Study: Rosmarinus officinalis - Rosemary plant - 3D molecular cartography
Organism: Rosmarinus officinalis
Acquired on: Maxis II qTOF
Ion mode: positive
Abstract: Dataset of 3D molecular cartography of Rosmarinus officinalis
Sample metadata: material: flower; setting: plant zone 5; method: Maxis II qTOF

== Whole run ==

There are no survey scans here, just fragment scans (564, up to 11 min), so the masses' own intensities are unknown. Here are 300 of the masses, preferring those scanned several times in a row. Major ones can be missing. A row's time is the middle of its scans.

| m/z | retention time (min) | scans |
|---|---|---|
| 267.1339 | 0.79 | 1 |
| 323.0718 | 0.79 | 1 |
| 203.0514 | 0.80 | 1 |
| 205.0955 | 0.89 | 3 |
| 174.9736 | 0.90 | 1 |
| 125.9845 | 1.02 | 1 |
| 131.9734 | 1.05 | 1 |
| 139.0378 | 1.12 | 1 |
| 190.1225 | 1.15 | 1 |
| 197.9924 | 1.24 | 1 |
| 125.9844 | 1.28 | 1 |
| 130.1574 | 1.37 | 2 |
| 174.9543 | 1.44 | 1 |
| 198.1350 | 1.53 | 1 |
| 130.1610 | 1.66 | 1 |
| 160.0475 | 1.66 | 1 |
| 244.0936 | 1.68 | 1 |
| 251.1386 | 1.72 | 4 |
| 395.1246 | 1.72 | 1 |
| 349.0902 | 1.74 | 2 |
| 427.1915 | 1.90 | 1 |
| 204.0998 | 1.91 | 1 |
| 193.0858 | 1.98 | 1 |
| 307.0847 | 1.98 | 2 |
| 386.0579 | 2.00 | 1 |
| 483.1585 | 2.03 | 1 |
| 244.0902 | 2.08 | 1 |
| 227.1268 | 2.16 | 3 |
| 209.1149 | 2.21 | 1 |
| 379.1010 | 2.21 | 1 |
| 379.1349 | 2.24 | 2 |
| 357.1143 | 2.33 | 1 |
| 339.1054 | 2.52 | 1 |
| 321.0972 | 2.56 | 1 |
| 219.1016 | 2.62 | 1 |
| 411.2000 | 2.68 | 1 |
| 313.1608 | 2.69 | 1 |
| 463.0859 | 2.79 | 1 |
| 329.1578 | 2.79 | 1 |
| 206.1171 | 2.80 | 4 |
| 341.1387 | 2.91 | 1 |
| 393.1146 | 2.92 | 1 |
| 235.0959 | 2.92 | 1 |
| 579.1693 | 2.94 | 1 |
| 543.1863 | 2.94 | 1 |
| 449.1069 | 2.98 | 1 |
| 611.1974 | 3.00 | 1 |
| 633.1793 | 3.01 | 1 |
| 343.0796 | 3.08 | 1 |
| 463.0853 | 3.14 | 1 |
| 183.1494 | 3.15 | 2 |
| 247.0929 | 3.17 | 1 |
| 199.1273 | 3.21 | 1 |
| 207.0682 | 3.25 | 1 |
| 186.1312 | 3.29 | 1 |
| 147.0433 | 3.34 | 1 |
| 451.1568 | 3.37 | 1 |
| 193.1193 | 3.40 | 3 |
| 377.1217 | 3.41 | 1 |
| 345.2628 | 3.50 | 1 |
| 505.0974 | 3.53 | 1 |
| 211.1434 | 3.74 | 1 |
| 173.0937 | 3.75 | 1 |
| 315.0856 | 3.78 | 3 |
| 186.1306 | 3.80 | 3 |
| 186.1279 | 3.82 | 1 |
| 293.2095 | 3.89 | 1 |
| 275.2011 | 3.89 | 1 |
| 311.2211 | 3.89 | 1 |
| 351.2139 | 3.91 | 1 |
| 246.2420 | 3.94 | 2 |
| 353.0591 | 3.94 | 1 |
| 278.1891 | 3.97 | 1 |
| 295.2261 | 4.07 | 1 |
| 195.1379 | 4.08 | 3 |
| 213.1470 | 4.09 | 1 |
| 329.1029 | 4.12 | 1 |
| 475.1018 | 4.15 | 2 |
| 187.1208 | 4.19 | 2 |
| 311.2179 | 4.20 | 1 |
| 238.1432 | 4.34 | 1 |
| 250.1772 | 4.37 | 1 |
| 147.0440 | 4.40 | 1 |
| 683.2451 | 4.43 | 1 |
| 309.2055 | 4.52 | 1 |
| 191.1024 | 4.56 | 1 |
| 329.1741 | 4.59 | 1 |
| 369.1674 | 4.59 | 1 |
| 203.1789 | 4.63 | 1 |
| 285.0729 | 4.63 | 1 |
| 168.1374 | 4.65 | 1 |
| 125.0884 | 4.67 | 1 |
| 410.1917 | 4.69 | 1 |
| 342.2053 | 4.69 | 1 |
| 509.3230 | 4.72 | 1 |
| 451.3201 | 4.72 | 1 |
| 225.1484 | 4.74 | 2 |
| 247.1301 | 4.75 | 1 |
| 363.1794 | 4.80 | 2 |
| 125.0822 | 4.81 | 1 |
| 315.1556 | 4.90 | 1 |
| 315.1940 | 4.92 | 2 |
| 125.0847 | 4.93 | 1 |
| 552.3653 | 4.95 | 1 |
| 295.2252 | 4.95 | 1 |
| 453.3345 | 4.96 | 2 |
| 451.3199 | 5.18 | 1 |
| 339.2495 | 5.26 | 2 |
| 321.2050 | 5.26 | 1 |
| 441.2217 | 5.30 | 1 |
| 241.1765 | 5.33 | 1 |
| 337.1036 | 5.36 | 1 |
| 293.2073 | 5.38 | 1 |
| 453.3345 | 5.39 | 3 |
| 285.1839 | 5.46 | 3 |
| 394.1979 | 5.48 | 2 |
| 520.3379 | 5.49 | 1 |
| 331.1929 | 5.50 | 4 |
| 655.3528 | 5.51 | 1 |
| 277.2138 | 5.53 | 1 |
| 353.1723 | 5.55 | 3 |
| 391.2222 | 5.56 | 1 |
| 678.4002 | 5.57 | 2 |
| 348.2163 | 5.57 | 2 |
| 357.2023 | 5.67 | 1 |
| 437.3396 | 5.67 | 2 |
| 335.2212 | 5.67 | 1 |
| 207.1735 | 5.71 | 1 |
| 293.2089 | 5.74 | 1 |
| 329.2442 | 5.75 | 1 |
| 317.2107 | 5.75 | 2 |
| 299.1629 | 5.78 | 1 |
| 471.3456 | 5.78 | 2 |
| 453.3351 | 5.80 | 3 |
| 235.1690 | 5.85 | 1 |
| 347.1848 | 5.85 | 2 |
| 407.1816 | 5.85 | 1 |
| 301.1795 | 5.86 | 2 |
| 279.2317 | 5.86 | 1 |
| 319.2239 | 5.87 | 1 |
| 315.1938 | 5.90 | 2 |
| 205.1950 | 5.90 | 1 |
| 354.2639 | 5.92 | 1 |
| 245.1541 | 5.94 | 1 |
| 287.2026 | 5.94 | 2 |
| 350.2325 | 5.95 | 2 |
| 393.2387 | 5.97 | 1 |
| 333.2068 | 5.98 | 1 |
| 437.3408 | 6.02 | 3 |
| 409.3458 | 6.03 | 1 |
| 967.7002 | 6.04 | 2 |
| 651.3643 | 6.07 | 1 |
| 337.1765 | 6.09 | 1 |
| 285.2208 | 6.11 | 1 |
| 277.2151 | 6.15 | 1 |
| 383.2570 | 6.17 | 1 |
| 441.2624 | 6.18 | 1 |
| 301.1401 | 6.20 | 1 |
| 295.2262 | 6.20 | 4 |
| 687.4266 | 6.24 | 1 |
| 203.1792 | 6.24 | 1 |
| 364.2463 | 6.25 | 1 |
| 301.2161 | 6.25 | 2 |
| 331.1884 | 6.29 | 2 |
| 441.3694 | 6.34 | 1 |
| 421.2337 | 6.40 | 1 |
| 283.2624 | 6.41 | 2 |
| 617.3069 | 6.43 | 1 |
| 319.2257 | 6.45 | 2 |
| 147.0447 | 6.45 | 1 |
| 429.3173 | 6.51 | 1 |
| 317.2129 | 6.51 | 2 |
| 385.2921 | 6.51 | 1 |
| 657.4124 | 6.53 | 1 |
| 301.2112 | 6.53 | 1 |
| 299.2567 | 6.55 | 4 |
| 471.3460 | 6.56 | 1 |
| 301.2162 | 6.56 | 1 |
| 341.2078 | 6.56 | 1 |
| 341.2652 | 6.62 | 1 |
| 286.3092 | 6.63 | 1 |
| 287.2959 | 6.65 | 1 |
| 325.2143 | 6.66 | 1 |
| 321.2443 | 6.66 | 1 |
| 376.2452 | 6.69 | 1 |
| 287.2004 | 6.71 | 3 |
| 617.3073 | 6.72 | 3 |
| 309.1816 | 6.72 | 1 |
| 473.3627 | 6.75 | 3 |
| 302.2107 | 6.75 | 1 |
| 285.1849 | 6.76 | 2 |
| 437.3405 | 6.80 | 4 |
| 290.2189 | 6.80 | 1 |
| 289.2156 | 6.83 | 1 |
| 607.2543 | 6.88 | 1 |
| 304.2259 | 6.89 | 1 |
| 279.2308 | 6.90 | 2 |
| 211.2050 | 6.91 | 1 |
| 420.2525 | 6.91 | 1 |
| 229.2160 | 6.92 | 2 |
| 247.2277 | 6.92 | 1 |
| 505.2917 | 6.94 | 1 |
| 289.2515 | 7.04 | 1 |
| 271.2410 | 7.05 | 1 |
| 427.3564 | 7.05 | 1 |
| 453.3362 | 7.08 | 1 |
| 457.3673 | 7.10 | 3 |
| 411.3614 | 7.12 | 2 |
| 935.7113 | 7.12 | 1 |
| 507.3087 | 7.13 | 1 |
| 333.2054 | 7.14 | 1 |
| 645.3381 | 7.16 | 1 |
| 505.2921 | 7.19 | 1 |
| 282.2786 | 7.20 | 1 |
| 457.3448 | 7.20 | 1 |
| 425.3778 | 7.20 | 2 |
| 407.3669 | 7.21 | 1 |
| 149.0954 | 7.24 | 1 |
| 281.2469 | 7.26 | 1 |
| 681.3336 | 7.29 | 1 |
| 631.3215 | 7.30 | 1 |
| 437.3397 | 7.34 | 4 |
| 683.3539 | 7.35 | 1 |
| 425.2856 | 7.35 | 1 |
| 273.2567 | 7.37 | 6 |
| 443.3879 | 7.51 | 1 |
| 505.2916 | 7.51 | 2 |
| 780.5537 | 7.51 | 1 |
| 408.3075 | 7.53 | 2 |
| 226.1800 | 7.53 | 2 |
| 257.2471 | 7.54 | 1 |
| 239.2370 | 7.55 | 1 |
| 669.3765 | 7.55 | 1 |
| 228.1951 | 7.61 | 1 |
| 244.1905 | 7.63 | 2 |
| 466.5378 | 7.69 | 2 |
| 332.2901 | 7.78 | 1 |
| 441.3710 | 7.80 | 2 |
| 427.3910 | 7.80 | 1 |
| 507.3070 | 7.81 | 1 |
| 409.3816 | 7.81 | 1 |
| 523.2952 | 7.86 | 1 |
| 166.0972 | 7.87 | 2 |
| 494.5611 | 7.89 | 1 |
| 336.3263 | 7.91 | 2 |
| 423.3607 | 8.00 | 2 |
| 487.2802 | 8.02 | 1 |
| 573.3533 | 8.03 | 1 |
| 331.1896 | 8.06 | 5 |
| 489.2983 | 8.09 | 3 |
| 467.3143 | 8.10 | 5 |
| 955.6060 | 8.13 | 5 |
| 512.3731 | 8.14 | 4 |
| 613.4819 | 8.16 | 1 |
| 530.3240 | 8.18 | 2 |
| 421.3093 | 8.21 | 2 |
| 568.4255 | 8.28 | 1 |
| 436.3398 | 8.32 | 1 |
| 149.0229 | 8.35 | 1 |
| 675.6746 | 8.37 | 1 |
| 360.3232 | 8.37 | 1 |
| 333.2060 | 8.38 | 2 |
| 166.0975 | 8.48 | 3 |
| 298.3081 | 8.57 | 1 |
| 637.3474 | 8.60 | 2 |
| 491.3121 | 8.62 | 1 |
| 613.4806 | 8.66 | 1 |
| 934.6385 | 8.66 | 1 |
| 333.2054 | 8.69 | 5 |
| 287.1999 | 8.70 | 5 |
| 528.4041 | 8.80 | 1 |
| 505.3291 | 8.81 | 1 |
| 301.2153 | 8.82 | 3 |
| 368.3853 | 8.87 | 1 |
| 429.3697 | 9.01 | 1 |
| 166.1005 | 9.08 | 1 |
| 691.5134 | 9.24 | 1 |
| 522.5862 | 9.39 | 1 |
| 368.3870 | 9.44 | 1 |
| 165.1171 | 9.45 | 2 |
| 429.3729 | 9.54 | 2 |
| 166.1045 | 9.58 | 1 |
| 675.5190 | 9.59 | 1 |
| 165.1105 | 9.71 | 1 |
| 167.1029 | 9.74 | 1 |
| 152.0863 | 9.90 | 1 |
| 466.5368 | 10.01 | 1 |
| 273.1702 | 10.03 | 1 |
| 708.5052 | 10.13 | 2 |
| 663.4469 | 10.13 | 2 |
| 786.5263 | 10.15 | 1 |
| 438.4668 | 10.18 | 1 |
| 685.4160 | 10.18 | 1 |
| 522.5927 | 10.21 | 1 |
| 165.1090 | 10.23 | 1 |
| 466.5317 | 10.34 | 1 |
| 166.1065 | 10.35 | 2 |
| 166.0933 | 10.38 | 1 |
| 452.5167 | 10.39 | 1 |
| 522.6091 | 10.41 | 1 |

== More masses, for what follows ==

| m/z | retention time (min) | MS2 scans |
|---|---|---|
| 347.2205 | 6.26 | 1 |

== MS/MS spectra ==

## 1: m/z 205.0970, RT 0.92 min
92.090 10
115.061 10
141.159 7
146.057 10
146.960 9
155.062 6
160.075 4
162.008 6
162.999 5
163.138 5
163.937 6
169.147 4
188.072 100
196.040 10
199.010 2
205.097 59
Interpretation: Likely formula C11H12N2O2 ([M+H]+, ion C11H13N2O2+).

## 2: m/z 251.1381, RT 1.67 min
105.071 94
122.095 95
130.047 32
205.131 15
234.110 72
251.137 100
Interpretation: Likely formula C13H18N2O3 ([M+H]+, ion C13H19N2O3+). Confidence 0.99.
Fragment ions: 105.071: C8H9+ (C5H10N2O3 lost); 122.095: C8H12N+ (C5H7NO3 lost); 234.110: C13H16NO3+ (NH3 lost); 251.137: C13H19N2O3+ precursor
Possible structures for C13H18N2O3 [M+H]+ (probability): 2-amino-5-oxo-5-(2-phenylethylamino)pentanoic acid, NC(CCC(=O)NCCc1ccccc1)C(=O)O (in silico), p=0.23; not listed, p=0.77

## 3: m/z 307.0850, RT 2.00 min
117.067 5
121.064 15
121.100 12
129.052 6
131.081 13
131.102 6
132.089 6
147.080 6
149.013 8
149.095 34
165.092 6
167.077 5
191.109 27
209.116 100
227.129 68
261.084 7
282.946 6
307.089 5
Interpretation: Likely formula C12H18O7S ([M+H]+, ion C12H19O7S+). Confidence 0.92.
Fragment ions: 121.064: C8H9O+ (C4H10O6S lost); 121.100: C9H13+ (C3H6O7S lost); 147.080: C10H11O+; 149.095: C10H13O+ (C2H6O6S lost); 165.092: C10H13O2+ (C2H6O5S lost); 191.109: C9H19O2S+ (C3O5 lost); 209.116: C12H17O3+ (H2O4S lost); 227.129: C12H19O4+ (SO3 lost)
Possible structures for C12H18O7S [M+H]+ (probability): Sulfo jasmonate, O=C(O)CC1CCC(=O)C1CC=CCCOS(=O)(=O)O, p=0.24; CC(C=CCC1C(=O)CCC1CC(=O)O)OS(=O)(=O)O, p=0.04; not listed, p=0.72

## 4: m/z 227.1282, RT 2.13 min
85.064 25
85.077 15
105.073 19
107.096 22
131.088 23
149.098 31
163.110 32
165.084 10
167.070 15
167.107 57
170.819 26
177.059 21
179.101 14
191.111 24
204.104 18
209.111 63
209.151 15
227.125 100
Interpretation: Likely formula C12H18O4 ([M+H]+, ion C12H19O4+). Much of the strong signal is not assigned to this ion.

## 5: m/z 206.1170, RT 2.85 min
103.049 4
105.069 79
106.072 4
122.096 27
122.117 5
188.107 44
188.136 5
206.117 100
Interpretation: Likely formula C12H15NO2 ([M+H]+, ion C12H16NO2+). Confidence 0.84.
Fragment ions: 105.069: C8H9+ (C4H7NO2 lost); 122.096: C8H12N+ (C4H4O2 lost); 188.107: C12H14NO+ (H2O lost); 206.117: C12H16NO2+ precursor
Possible structures for C12H15NO2 [M+H]+ (probability): 4-oxo-N-(2-phenylethyl)butanamide, O=CCCC(=O)NCCc1ccccc1, p=0.47; not listed, p=0.53

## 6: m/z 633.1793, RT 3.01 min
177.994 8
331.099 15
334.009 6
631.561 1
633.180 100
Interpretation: Tentatively Hesperidin, COc1ccc(C2CC(=O)c3c(O)cc(OC4OC(COC5OC(C)C(O)C(O)C5O)C(O)C(O)C4O)cc3O2)cc1O or a related isomer (C28H34O15, [M+Na]+). Confidence 0.52.
Possible structures for C28H34O15 [M+Na]+ (probability): Hesperidin, COc1ccc(C2CC(=O)c3c(O)cc(OC4OC(COC5OC(C)C(O)C(O)C5O)C(O)C(O)C4O)cc3O2)cc1O, p=0.41; Clematin, COc1cc(C2CC(=O)c3c(O)cc(OC4OC(COC5OC(C)C(O)C(O)C5O)C(O)C(O)C4O)cc3O2)ccc1O, p=0.03; not listed, p=0.56

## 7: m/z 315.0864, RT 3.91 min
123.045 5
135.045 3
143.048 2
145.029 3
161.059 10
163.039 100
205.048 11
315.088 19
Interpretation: Likely formula C17H14O6 ([M+H]+, ion C17H15O6+). Confidence 0.93.
Fragment ions: 123.045: C7H7O2+ (C10H8O4 lost); 161.059: C10H9O2+ (C7H6O4 lost); 163.039: C9H7O3+ (C8H8O3 lost); 205.048: C11H9O4+ (C6H6O2 lost); 315.088: C17H15O6+ precursor
Possible structures for C17H14O6 [M+H]+ (probability): 3,4-Dihydroxycinnamoyl-(Z)-2-(3,4-dihydroxyphenyl)ethenol, O=C(C=Cc1ccc(O)c(O)c1)OC=Cc1ccc(O)c(O)c1, p=0.07; salvianolic acid F, O=C(O)C=Cc1ccc(O)c(O)c1C=Cc1ccc(O)c(O)c1, p=0.04; not listed, p=0.89

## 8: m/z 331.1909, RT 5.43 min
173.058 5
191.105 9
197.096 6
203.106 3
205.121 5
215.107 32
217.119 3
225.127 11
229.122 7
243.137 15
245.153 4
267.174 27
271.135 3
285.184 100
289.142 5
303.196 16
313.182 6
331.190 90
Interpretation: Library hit: carnosol; C20H26O4; [M+H]+; CC(C)c1cc2c(c(O)c1O)C13CCCC(C)(C)C1CC2OC3=O.
Fragment ions: 173.058: C11H9O2+ (C9H18O2 lost); 191.105: C12H15O2+ (C8H12O2 lost); 197.096: C14H13O+ (C6H14O3 lost); 203.106: C13H15O2+ (C7H12O2 lost); 205.121: C13H17O2+ (C7H10O2 lost); 215.107: C14H15O2+ (C6H12O2 lost); 225.127: C16H17O+ (C4H10O3 lost); 229.122: C15H17O2+ (C5H10O2 lost); 243.137: C16H19O2+ (C4H8O2 lost); 245.153: C16H21O2+ (C4H6O2 lost); 267.174: C19H23O+ (CH2O2 + H2O lost); 285.184: C19H25O2+ (CH2O2 lost); 289.142: C17H21O4+ (C3H6 lost); 303.196: C19H27O3+ (CO lost); 313.182: C20H25O3+ (H2O lost); 331.190: C20H27O4+ precursor

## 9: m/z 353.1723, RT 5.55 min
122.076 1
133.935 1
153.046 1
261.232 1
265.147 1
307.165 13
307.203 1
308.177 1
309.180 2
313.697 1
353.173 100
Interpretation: Appears at about the same time as scan 8, and together they fit one molecule, C20H26O4, as [M+H]+ there and [M+Na]+ here. The ion is then C20H26NaO4+.
Fragment ions: 307.165: C19H24NaO2+ (CH2O2 lost); 309.180: C19H26NaO2+ (CO2 lost); 353.173: C20H26NaO4+ precursor

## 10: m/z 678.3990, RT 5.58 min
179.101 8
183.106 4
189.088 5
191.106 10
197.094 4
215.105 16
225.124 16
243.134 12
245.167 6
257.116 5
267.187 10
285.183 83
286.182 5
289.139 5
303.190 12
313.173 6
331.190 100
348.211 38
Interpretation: Elutes with scan 8, and the two masses fit one molecule, C20H26O4, as [M+H]+ there and [2M+NH4]+ here. Tentatively Carnosol, CC(C)c1cc2c(c(O)c1O)C13CCCC(C)(C)C1CC2OC3=O or a related isomer (C20H26O4, [2M+NH4]+). Another ion of the same compound would help confirm this. Confidence 0.55.
Fragment ions: 191.106: C12H15O2+; 197.094: C14H13O+; 215.105: C14H15O2+; 257.116: C16H17O3+; 285.183: C19H25O2+; 286.182: C18H24NO2+; 331.190: C20H27O4+

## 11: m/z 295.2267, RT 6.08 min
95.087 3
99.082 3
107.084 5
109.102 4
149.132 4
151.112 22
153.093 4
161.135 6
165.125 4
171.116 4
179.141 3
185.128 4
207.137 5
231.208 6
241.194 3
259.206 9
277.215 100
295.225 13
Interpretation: Likely formula C18H30O3 ([M+H]+, ion C18H31O3+). Confidence 0.87. Likely class: Fatty Acyls.
Fragment ions: 107.084: C8H11+ (C10H20O3 lost); 151.112: C10H15O+ (C8H16O2 lost); 207.137: C13H19O2+ (C5H12O lost); 231.208: C17H27+ (CH2O2 + H2O lost); 259.206: C18H27O+ (2 H2O lost); 277.215: C18H29O2+ (H2O lost); 295.225: C18H31O3+ precursor

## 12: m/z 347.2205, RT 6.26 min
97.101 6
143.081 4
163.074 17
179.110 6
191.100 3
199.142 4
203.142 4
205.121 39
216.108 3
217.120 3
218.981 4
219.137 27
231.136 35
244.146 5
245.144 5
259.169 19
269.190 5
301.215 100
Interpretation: [M+H]+ of C21H30O4; probably COc1c(C(C)C)cc2c(c1O)C1(C(=O)O)CCCC(C)(C)C1CC2 or a near isomer. Confidence 0.70.
Fragment ions: 97.101: C7H13+; 163.074: C10H11O2+ (C11H20O2 lost); 203.142: C14H19O+ (C7H12O3 lost); 205.121: C13H17O2+ (C8H14O2 lost); 219.137: C14H19O2+ (C7H12O2 lost); 231.136: C15H19O2+ (C6H12O2 lost); 259.169: C17H23O2+ (C4H8O2 lost); 269.190: C19H25O+ (C2H6O3 lost); 301.215: C20H29O2+ (CH2O2 lost)
Possible structures for C21H30O4 [M+H]+ (probability): COc1c(C(C)C)cc2c(c1O)C1(C(=O)O)CCCC(C)(C)C1CC2, p=0.21; COc1c(O)c(C(C)C)cc2c1C1(C(=O)O)CCCC(C)(C)C1CC2, p=0.15; COC(=O)C12CCCC(C)(C)C1CCc1cc(C(C)C)c(O)c(O)c12, p=0.13; 12-Hydroxy-11-methoxy-8,11,13-abietatrien-20-oic acid, CCCc1cc2c(c(OC)c1O)C1(C(=O)O)CCCC(C)(C)C1CC2, p=0.09; CC(C)c1cc2c(c(O)c1O)C1(C(=O)O)CCCC(C)(C)C1(C)CC2, p=0.04; not listed, p=0.38

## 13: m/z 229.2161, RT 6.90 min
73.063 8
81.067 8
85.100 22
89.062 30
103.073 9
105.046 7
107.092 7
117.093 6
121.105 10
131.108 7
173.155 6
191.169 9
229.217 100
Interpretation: Likely formula C14H28O2 ([M+H]+, ion C14H29O2+).

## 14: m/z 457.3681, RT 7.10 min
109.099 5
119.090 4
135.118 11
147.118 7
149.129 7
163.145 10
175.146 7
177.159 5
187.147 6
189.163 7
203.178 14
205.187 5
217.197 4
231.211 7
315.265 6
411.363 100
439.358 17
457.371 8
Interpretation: Likely formula C30H48O3 ([M+H]+, ion C30H49O3+). Confidence 0.94. Likely class: Prenol lipids.
Fragment ions: 135.118: C10H15+; 147.118: C11H15+; 187.147: C14H19+; 189.163: C14H21+; 203.178: C15H23+; 231.211: C17H27+; 315.265: C22H35O+ (C8H14O2 lost); 411.363: C29H47O+ (CH2O2 lost); 439.358: C30H47O2+ (H2O lost); 457.371: C30H49O3+ precursor
Possible structures for C30H48O3 [M+H]+ (probability): Ursolic acid, CC1CCC2(C(=O)O)CCC3(C)C(=CCC4C5(C)CCC(O)C(C)(C)C5CCC43C)C2C1C, p=0.14; CC(C)C1CCC2(C(=O)O)CCC3(C)C(CCC4C5(C)CCC(=O)C(C)(C)C5CCC43C)C12, p=0.11; Oleanolic acid, CC1(C)CCC2(C(=O)O)CCC3(C)C(=CCC4C5(C)CCC(O)C(C)(C)C5CCC43C)C2C1, p=0.08; Bacosine, C=C(C)C1CCC2(C)CCC3(C(=O)O)C(CCC4C5(C)CCC(O)C(C)(C)C5CCC43C)C12, p=0.04; 28-oxoallobetulin, CC1(C)CCC23CCC4(C)C(CCC5C6(C)CCC(O)C(C)(C)C6CCC54C)C2C1OC3=O, p=0.04; not listed, p=0.59

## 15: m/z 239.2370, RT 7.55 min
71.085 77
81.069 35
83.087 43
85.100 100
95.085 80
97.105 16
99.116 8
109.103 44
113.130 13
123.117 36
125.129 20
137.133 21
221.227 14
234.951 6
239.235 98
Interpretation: Tentatively Palmitic acid, CCCCCCCCCCCCCCCC(=O)O or a related isomer (C16H32O2, [M+H-H2O]+). Confidence 0.63.
Fragment ions: 71.085: C5H11+ (C11H20O lost); 81.069: C6H9+ (C10H22O lost); 83.087: C6H11+ (C10H20O lost); 85.100: C6H13+ (C10H18O lost); 95.085: C7H11+ (C9H20O lost); 99.116: C7H15+ (C9H16O lost); 123.117: C9H15+ (C7H16O lost); 137.133: C10H17+ (C6H14O lost); 221.227: C16H29+ (H2O lost); 239.235: C16H31O+ precursor

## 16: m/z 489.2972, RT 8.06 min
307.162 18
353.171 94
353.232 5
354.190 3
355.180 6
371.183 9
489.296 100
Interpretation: Likely formula C30H42O4 ([M+Na]+, ion C30H42NaO4+). Another ion of the same compound would help confirm this. Confidence 0.79.

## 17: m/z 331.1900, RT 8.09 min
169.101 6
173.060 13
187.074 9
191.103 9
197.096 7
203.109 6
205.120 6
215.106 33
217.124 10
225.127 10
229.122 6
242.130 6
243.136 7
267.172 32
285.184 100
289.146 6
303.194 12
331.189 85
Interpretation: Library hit: carnosol; C20H26O4; [M+H]+; CC(C)c1cc2c(c(O)c1O)C13CCCC(C)(C)C1CC2OC3=O.
Fragment ions: 169.101: C13H13+ (C7H14O4 lost); 173.060: C11H9O2+ (C9H18O2 lost); 187.074: C12H11O2+ (C8H16O2 lost); 197.096: C14H13O+ (C6H14O3 lost); 205.120: C13H17O2+ (C7H10O2 lost); 215.106: C14H15O2+ (C6H12O2 lost); 217.124: C14H17O2+ (C6H10O2 lost); 225.127: C16H17O+ (C4H10O3 lost); 229.122: C15H17O2+ (C5H10O2 lost); 243.136: C16H19O2+ (C4H8O2 lost); 267.172: C19H23O+ (CH2O2 + H2O lost); 285.184: C19H25O2+ (CH2O2 lost); 303.194: C19H27O3+ (CO lost); 331.189: C20H27O4+ precursor

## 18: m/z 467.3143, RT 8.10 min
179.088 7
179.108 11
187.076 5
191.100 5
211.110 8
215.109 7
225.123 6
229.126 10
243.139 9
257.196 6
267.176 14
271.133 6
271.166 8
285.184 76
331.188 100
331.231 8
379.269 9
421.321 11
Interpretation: Elutes with scan 16, and the two masses fit one molecule, C30H42O4, as [M+Na]+ there and [M+H]+ here. So this ion is probably C30H43O4+.
Fragment ions: 179.108: C11H15O2+; 187.076: C12H11O2+; 211.110: C15H15O+; 243.139: C16H19O2+; 267.176: C19H23O+; 271.133: C17H19O3+ (C13H24O lost); 271.166: C18H23O2+ (C12H20O2 lost); 285.184: C19H25O2+ (C11H18O2 lost); 331.188: C20H27O4+ (C10H16 lost)

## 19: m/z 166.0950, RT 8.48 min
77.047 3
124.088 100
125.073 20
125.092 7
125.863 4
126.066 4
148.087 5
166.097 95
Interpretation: Likely formula C8H11N3O ([M+H]+, ion C8H12N3O+).

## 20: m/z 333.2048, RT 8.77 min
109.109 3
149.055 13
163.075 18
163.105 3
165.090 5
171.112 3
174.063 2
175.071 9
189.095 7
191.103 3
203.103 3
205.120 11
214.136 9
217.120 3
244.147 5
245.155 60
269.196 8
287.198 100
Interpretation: [M+H]+ of Carnosic acid (C20H28O4); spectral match. CC(C)c1cc2c(c(O)c1O)C1(C(=O)O)CCCC(C)(C)C1CC2.
Fragment ions: 163.075: C10H11O2+ (C10H18O2 lost); 165.090: C10H13O2+ (C10H16O2 lost); 205.120: C13H17O2+ (C7H12O2 lost); 217.120: C14H17O2+ (C6H12O2 lost); 245.155: C16H21O2+ (C4H8O2 lost); 287.198: C19H27O2+ (CH2O2 lost)

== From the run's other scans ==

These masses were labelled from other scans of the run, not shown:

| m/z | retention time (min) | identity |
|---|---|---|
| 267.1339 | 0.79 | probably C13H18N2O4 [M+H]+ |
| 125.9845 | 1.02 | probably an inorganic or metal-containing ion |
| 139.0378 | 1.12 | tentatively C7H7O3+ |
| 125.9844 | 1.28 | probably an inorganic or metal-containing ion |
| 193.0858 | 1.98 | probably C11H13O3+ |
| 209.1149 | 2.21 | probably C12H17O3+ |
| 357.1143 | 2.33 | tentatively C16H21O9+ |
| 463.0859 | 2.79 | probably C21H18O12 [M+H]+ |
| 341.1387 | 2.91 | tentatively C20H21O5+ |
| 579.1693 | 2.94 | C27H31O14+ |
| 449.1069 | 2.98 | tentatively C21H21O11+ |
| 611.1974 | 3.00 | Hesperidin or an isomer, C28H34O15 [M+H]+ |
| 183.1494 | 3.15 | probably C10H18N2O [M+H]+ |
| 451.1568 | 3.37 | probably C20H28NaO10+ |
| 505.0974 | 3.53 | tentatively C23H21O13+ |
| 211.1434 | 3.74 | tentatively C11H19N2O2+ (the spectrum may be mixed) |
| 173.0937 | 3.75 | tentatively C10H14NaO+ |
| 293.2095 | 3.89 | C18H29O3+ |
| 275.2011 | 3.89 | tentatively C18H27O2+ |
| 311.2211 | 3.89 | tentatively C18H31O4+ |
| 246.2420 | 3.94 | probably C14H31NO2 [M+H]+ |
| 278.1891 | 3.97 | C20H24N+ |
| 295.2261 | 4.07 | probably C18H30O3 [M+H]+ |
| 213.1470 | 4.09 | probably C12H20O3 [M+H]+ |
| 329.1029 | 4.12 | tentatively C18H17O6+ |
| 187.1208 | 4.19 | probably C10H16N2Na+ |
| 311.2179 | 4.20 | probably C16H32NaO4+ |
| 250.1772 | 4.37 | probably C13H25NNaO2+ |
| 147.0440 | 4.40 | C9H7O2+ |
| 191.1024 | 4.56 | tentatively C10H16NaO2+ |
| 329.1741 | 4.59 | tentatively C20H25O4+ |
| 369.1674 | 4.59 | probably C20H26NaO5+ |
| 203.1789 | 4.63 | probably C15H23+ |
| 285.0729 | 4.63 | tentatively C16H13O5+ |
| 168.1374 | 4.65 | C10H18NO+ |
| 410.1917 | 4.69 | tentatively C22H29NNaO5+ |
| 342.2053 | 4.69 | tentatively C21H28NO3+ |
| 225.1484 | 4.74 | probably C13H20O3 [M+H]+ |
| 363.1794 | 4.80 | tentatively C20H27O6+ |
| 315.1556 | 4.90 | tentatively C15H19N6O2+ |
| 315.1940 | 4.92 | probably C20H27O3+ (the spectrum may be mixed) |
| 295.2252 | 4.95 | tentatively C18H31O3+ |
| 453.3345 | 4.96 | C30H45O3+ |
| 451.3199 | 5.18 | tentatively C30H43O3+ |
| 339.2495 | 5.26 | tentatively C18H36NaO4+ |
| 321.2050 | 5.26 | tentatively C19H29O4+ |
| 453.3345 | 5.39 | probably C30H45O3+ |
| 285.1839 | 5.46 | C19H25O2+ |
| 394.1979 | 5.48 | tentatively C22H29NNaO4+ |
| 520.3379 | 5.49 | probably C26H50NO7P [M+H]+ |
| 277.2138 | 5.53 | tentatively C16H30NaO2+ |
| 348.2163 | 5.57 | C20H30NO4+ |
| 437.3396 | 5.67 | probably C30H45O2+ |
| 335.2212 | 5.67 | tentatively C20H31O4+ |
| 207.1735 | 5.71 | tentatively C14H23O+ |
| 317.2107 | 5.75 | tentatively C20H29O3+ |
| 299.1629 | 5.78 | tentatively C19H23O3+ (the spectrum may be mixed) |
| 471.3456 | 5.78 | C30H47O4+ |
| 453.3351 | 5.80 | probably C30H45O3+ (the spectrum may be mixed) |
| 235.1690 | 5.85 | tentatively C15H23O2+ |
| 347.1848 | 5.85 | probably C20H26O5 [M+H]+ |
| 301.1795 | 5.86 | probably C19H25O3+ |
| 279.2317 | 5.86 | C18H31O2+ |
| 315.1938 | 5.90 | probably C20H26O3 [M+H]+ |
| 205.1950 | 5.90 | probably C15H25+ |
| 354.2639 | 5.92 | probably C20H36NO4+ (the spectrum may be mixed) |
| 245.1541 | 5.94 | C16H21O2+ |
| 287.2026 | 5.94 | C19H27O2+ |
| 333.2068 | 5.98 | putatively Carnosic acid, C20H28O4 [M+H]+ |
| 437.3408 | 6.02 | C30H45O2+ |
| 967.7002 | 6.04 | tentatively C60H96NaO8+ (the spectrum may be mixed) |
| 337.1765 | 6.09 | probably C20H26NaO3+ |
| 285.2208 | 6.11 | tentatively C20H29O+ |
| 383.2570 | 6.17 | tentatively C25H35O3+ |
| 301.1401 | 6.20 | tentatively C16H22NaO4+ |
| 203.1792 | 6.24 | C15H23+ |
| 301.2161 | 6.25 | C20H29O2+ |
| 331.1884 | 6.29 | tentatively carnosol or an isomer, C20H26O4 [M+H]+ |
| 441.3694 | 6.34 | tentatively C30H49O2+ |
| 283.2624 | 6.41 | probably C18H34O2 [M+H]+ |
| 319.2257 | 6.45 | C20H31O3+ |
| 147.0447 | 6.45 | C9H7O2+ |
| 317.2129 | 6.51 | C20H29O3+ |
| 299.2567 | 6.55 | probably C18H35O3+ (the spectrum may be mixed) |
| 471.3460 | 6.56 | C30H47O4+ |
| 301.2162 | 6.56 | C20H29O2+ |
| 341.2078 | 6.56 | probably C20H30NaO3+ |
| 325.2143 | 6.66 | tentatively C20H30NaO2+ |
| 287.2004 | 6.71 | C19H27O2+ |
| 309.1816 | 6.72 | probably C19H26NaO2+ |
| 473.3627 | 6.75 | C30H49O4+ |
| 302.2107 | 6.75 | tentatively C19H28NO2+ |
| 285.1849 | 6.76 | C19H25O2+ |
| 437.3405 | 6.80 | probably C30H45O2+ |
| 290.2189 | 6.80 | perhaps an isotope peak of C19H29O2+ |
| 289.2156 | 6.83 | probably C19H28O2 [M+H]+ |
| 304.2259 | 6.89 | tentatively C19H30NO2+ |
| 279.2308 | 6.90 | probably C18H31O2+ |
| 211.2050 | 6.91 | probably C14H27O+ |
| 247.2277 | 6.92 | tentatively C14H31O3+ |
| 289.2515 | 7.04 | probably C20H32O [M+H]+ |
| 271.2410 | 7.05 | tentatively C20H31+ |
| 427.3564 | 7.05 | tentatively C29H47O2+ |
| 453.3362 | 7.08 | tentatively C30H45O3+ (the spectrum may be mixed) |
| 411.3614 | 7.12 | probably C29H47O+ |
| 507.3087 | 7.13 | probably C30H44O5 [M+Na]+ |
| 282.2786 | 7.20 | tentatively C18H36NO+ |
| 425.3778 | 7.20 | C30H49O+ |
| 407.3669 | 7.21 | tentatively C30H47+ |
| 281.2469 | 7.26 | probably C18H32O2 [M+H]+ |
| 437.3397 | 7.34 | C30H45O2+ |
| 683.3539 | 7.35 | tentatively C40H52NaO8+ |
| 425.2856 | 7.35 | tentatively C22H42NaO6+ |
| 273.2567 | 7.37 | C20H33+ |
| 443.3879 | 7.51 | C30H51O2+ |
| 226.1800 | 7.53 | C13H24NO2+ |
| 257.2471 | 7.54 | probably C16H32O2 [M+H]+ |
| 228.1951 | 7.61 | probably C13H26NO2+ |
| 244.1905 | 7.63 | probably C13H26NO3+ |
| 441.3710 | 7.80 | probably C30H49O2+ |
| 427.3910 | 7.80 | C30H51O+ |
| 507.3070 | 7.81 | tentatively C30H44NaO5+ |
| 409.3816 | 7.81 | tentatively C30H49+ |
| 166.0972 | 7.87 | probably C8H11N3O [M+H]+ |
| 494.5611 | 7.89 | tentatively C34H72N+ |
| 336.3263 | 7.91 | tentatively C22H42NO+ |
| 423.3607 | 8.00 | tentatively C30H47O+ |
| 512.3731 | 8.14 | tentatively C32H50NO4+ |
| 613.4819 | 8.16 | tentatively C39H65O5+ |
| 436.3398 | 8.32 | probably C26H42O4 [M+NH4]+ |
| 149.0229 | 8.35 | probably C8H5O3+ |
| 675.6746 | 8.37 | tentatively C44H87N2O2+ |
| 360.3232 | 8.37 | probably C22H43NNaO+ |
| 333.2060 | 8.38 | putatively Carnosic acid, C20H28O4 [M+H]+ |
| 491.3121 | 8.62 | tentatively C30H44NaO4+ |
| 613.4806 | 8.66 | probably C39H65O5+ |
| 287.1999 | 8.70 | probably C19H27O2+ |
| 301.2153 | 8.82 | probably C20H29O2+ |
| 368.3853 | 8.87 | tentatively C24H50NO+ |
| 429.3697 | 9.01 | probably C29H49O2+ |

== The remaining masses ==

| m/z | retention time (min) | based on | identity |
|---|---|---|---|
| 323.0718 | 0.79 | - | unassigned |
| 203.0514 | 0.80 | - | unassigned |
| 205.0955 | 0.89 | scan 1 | probably C11H12N2O2 [M+H]+ |
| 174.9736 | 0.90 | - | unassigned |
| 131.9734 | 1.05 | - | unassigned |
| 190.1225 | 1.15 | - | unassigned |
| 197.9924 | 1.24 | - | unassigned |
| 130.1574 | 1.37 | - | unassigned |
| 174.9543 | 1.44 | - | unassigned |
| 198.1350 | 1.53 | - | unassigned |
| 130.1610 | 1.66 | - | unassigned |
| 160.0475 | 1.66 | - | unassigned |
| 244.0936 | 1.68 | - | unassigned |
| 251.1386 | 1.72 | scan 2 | probably C13H18N2O3 [M+H]+ |
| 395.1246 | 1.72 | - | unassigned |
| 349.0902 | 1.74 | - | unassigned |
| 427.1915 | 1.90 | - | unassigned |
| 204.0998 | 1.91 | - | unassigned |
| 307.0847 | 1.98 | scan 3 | probably C12H18O7S [M+H]+ |
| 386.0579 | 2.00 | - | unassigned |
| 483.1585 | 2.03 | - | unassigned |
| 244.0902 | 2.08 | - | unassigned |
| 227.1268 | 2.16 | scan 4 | probably C12H18O4 [M+H]+ (the spectrum may be mixed) |
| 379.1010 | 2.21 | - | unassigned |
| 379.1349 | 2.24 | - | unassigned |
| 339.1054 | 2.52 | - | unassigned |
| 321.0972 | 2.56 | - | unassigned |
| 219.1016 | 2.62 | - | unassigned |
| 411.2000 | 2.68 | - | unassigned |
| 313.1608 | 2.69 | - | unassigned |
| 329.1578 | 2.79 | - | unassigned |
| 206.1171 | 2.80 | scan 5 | probably C12H15NO2 [M+H]+ |
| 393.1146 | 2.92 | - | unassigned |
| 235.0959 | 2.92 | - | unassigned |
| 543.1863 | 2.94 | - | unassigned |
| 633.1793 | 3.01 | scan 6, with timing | probably [M+Na]+ of the molecule that gives 611.1974 (Hesperidin or an isomer) |
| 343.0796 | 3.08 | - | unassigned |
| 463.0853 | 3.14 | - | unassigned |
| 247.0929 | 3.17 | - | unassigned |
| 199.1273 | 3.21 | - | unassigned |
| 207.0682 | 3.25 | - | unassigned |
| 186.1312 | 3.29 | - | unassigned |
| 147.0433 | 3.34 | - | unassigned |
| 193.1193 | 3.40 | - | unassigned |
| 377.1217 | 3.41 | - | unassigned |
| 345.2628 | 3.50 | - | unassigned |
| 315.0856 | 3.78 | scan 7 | probably C17H14O6 [M+H]+ |
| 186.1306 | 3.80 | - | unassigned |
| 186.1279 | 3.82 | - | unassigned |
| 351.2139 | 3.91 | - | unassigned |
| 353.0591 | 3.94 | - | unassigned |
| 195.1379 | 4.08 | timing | probably [M+H-H2O]+ of the molecule that gives 213.1470 (C12H20O3) |
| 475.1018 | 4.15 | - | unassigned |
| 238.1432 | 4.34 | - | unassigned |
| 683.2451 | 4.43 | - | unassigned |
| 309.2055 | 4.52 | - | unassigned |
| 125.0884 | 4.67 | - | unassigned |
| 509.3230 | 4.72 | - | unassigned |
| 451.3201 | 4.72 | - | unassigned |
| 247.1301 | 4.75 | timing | probably [M+Na]+ of the molecule that gives 225.1484 (C13H20O3) |
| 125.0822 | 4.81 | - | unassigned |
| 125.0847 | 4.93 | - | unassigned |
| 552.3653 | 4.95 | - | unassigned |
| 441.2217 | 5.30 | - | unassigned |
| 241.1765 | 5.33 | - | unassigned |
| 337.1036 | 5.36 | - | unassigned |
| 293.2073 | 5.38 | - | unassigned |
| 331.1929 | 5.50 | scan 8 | putatively carnosol, C20H26O4 [M+H]+ |
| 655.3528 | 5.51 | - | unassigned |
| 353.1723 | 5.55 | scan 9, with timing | probably [M+Na]+ of the molecule that gives 331.1929 (putatively carnosol) |
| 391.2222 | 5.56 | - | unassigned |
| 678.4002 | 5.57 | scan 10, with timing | probably [2M+NH4]+ of the molecule that gives 331.1929 (putatively carnosol) |
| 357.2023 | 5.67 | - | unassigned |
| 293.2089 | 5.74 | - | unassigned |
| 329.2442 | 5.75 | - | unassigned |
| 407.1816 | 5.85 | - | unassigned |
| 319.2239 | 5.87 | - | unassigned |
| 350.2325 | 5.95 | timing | probably [M+NH4]+ of the molecule that gives 333.2068 (putatively Carnosic acid) |
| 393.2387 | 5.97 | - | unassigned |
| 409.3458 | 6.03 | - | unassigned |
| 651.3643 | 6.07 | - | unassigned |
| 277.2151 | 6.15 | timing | probably [M+H-H2O]+ of the molecule that gives 295.2262 (C18H30O3) |
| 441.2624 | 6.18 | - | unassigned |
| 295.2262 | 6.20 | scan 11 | probably C18H30O3 [M+H]+ |
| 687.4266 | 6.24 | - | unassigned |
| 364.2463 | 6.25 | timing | probably [M+NH4]+ of the molecule that gives 347.2205 (C21H30O4) |
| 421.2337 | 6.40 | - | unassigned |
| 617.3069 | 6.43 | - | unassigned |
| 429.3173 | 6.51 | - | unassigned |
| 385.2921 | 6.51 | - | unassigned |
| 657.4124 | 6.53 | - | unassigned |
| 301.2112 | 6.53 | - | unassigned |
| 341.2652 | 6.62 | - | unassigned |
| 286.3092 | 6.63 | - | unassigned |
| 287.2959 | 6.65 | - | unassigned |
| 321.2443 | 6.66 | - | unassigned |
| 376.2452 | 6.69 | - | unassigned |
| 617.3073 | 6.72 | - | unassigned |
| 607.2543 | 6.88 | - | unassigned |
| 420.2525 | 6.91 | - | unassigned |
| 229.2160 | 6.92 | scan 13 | probably C14H28O2 [M+H]+ |
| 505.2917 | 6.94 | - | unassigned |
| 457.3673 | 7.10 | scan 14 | probably C30H48O3 [M+H]+ |
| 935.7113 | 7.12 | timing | probably [2M+Na]+ of the molecule that gives 457.3673 (C30H48O3) |
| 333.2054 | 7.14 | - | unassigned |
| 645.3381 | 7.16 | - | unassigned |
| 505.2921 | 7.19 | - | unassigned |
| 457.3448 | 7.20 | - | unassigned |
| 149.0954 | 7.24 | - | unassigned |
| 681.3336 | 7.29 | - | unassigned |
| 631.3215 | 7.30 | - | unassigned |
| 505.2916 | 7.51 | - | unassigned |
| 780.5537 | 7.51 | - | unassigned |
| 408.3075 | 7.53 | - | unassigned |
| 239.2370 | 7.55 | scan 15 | tentatively Palmitic acid or an isomer, C16H32O2 [M+H-H2O]+ |
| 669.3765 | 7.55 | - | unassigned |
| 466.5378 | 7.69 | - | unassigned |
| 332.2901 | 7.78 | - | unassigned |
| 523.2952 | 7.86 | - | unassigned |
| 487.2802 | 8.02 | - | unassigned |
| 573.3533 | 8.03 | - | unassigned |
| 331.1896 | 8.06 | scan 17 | putatively carnosol, C20H26O4 [M+H]+ |
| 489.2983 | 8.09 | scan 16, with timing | probably [M+Na]+ of the molecule that gives 467.3143 (C30H42O4) |
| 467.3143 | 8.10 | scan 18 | probably C30H42O4 [M+H]+ |
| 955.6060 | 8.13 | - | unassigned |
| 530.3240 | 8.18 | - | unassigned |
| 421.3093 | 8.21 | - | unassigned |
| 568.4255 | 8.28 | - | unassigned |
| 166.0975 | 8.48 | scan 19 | probably C8H11N3O [M+H]+ |
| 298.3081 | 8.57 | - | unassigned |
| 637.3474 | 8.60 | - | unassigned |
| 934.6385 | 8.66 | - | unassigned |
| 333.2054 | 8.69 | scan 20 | putatively Carnosic acid, C20H28O4 [M+H]+ |
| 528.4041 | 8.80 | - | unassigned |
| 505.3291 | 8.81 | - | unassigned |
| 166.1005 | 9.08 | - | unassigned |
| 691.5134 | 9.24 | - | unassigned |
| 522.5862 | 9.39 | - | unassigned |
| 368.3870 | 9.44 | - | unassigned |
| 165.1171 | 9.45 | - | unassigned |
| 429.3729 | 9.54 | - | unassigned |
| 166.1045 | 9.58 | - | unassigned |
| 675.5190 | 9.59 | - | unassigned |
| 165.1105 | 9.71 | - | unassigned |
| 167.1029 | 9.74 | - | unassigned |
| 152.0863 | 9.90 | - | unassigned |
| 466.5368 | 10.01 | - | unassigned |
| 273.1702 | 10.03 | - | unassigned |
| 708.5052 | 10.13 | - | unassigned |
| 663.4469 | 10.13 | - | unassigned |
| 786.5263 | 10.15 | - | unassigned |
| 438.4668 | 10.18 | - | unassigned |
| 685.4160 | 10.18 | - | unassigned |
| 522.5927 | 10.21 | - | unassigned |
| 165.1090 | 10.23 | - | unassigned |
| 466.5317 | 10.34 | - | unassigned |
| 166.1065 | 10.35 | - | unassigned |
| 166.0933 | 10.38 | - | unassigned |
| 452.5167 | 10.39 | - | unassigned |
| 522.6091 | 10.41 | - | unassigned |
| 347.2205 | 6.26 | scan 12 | likely COc1c(C(C)C)cc2c(c1O)C1(C(=O)O)CCCC(C)(C)C1CC2 or an isomer, C21H30O4 [M+H]+ |

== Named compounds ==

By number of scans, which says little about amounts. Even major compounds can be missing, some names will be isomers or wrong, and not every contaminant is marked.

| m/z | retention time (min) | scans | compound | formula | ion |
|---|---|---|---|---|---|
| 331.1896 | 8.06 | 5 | putatively carnosol | C20H26O4 | [M+H]+ |
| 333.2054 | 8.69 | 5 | putatively Carnosic acid | C20H28O4 | [M+H]+ |
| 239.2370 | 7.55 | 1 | tentatively Palmitic acid or an isomer | C16H32O2 | [M+H-H2O]+ |
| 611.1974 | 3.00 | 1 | Hesperidin or an isomer | C28H34O15 | [M+H]+ |
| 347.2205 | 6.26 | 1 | likely COc1c(C(C)C)cc2c(c1O)C1(C(=O)O)CCCC(C)(C)C1CC2 or an isomer | C21H30O4 | [M+H]+ |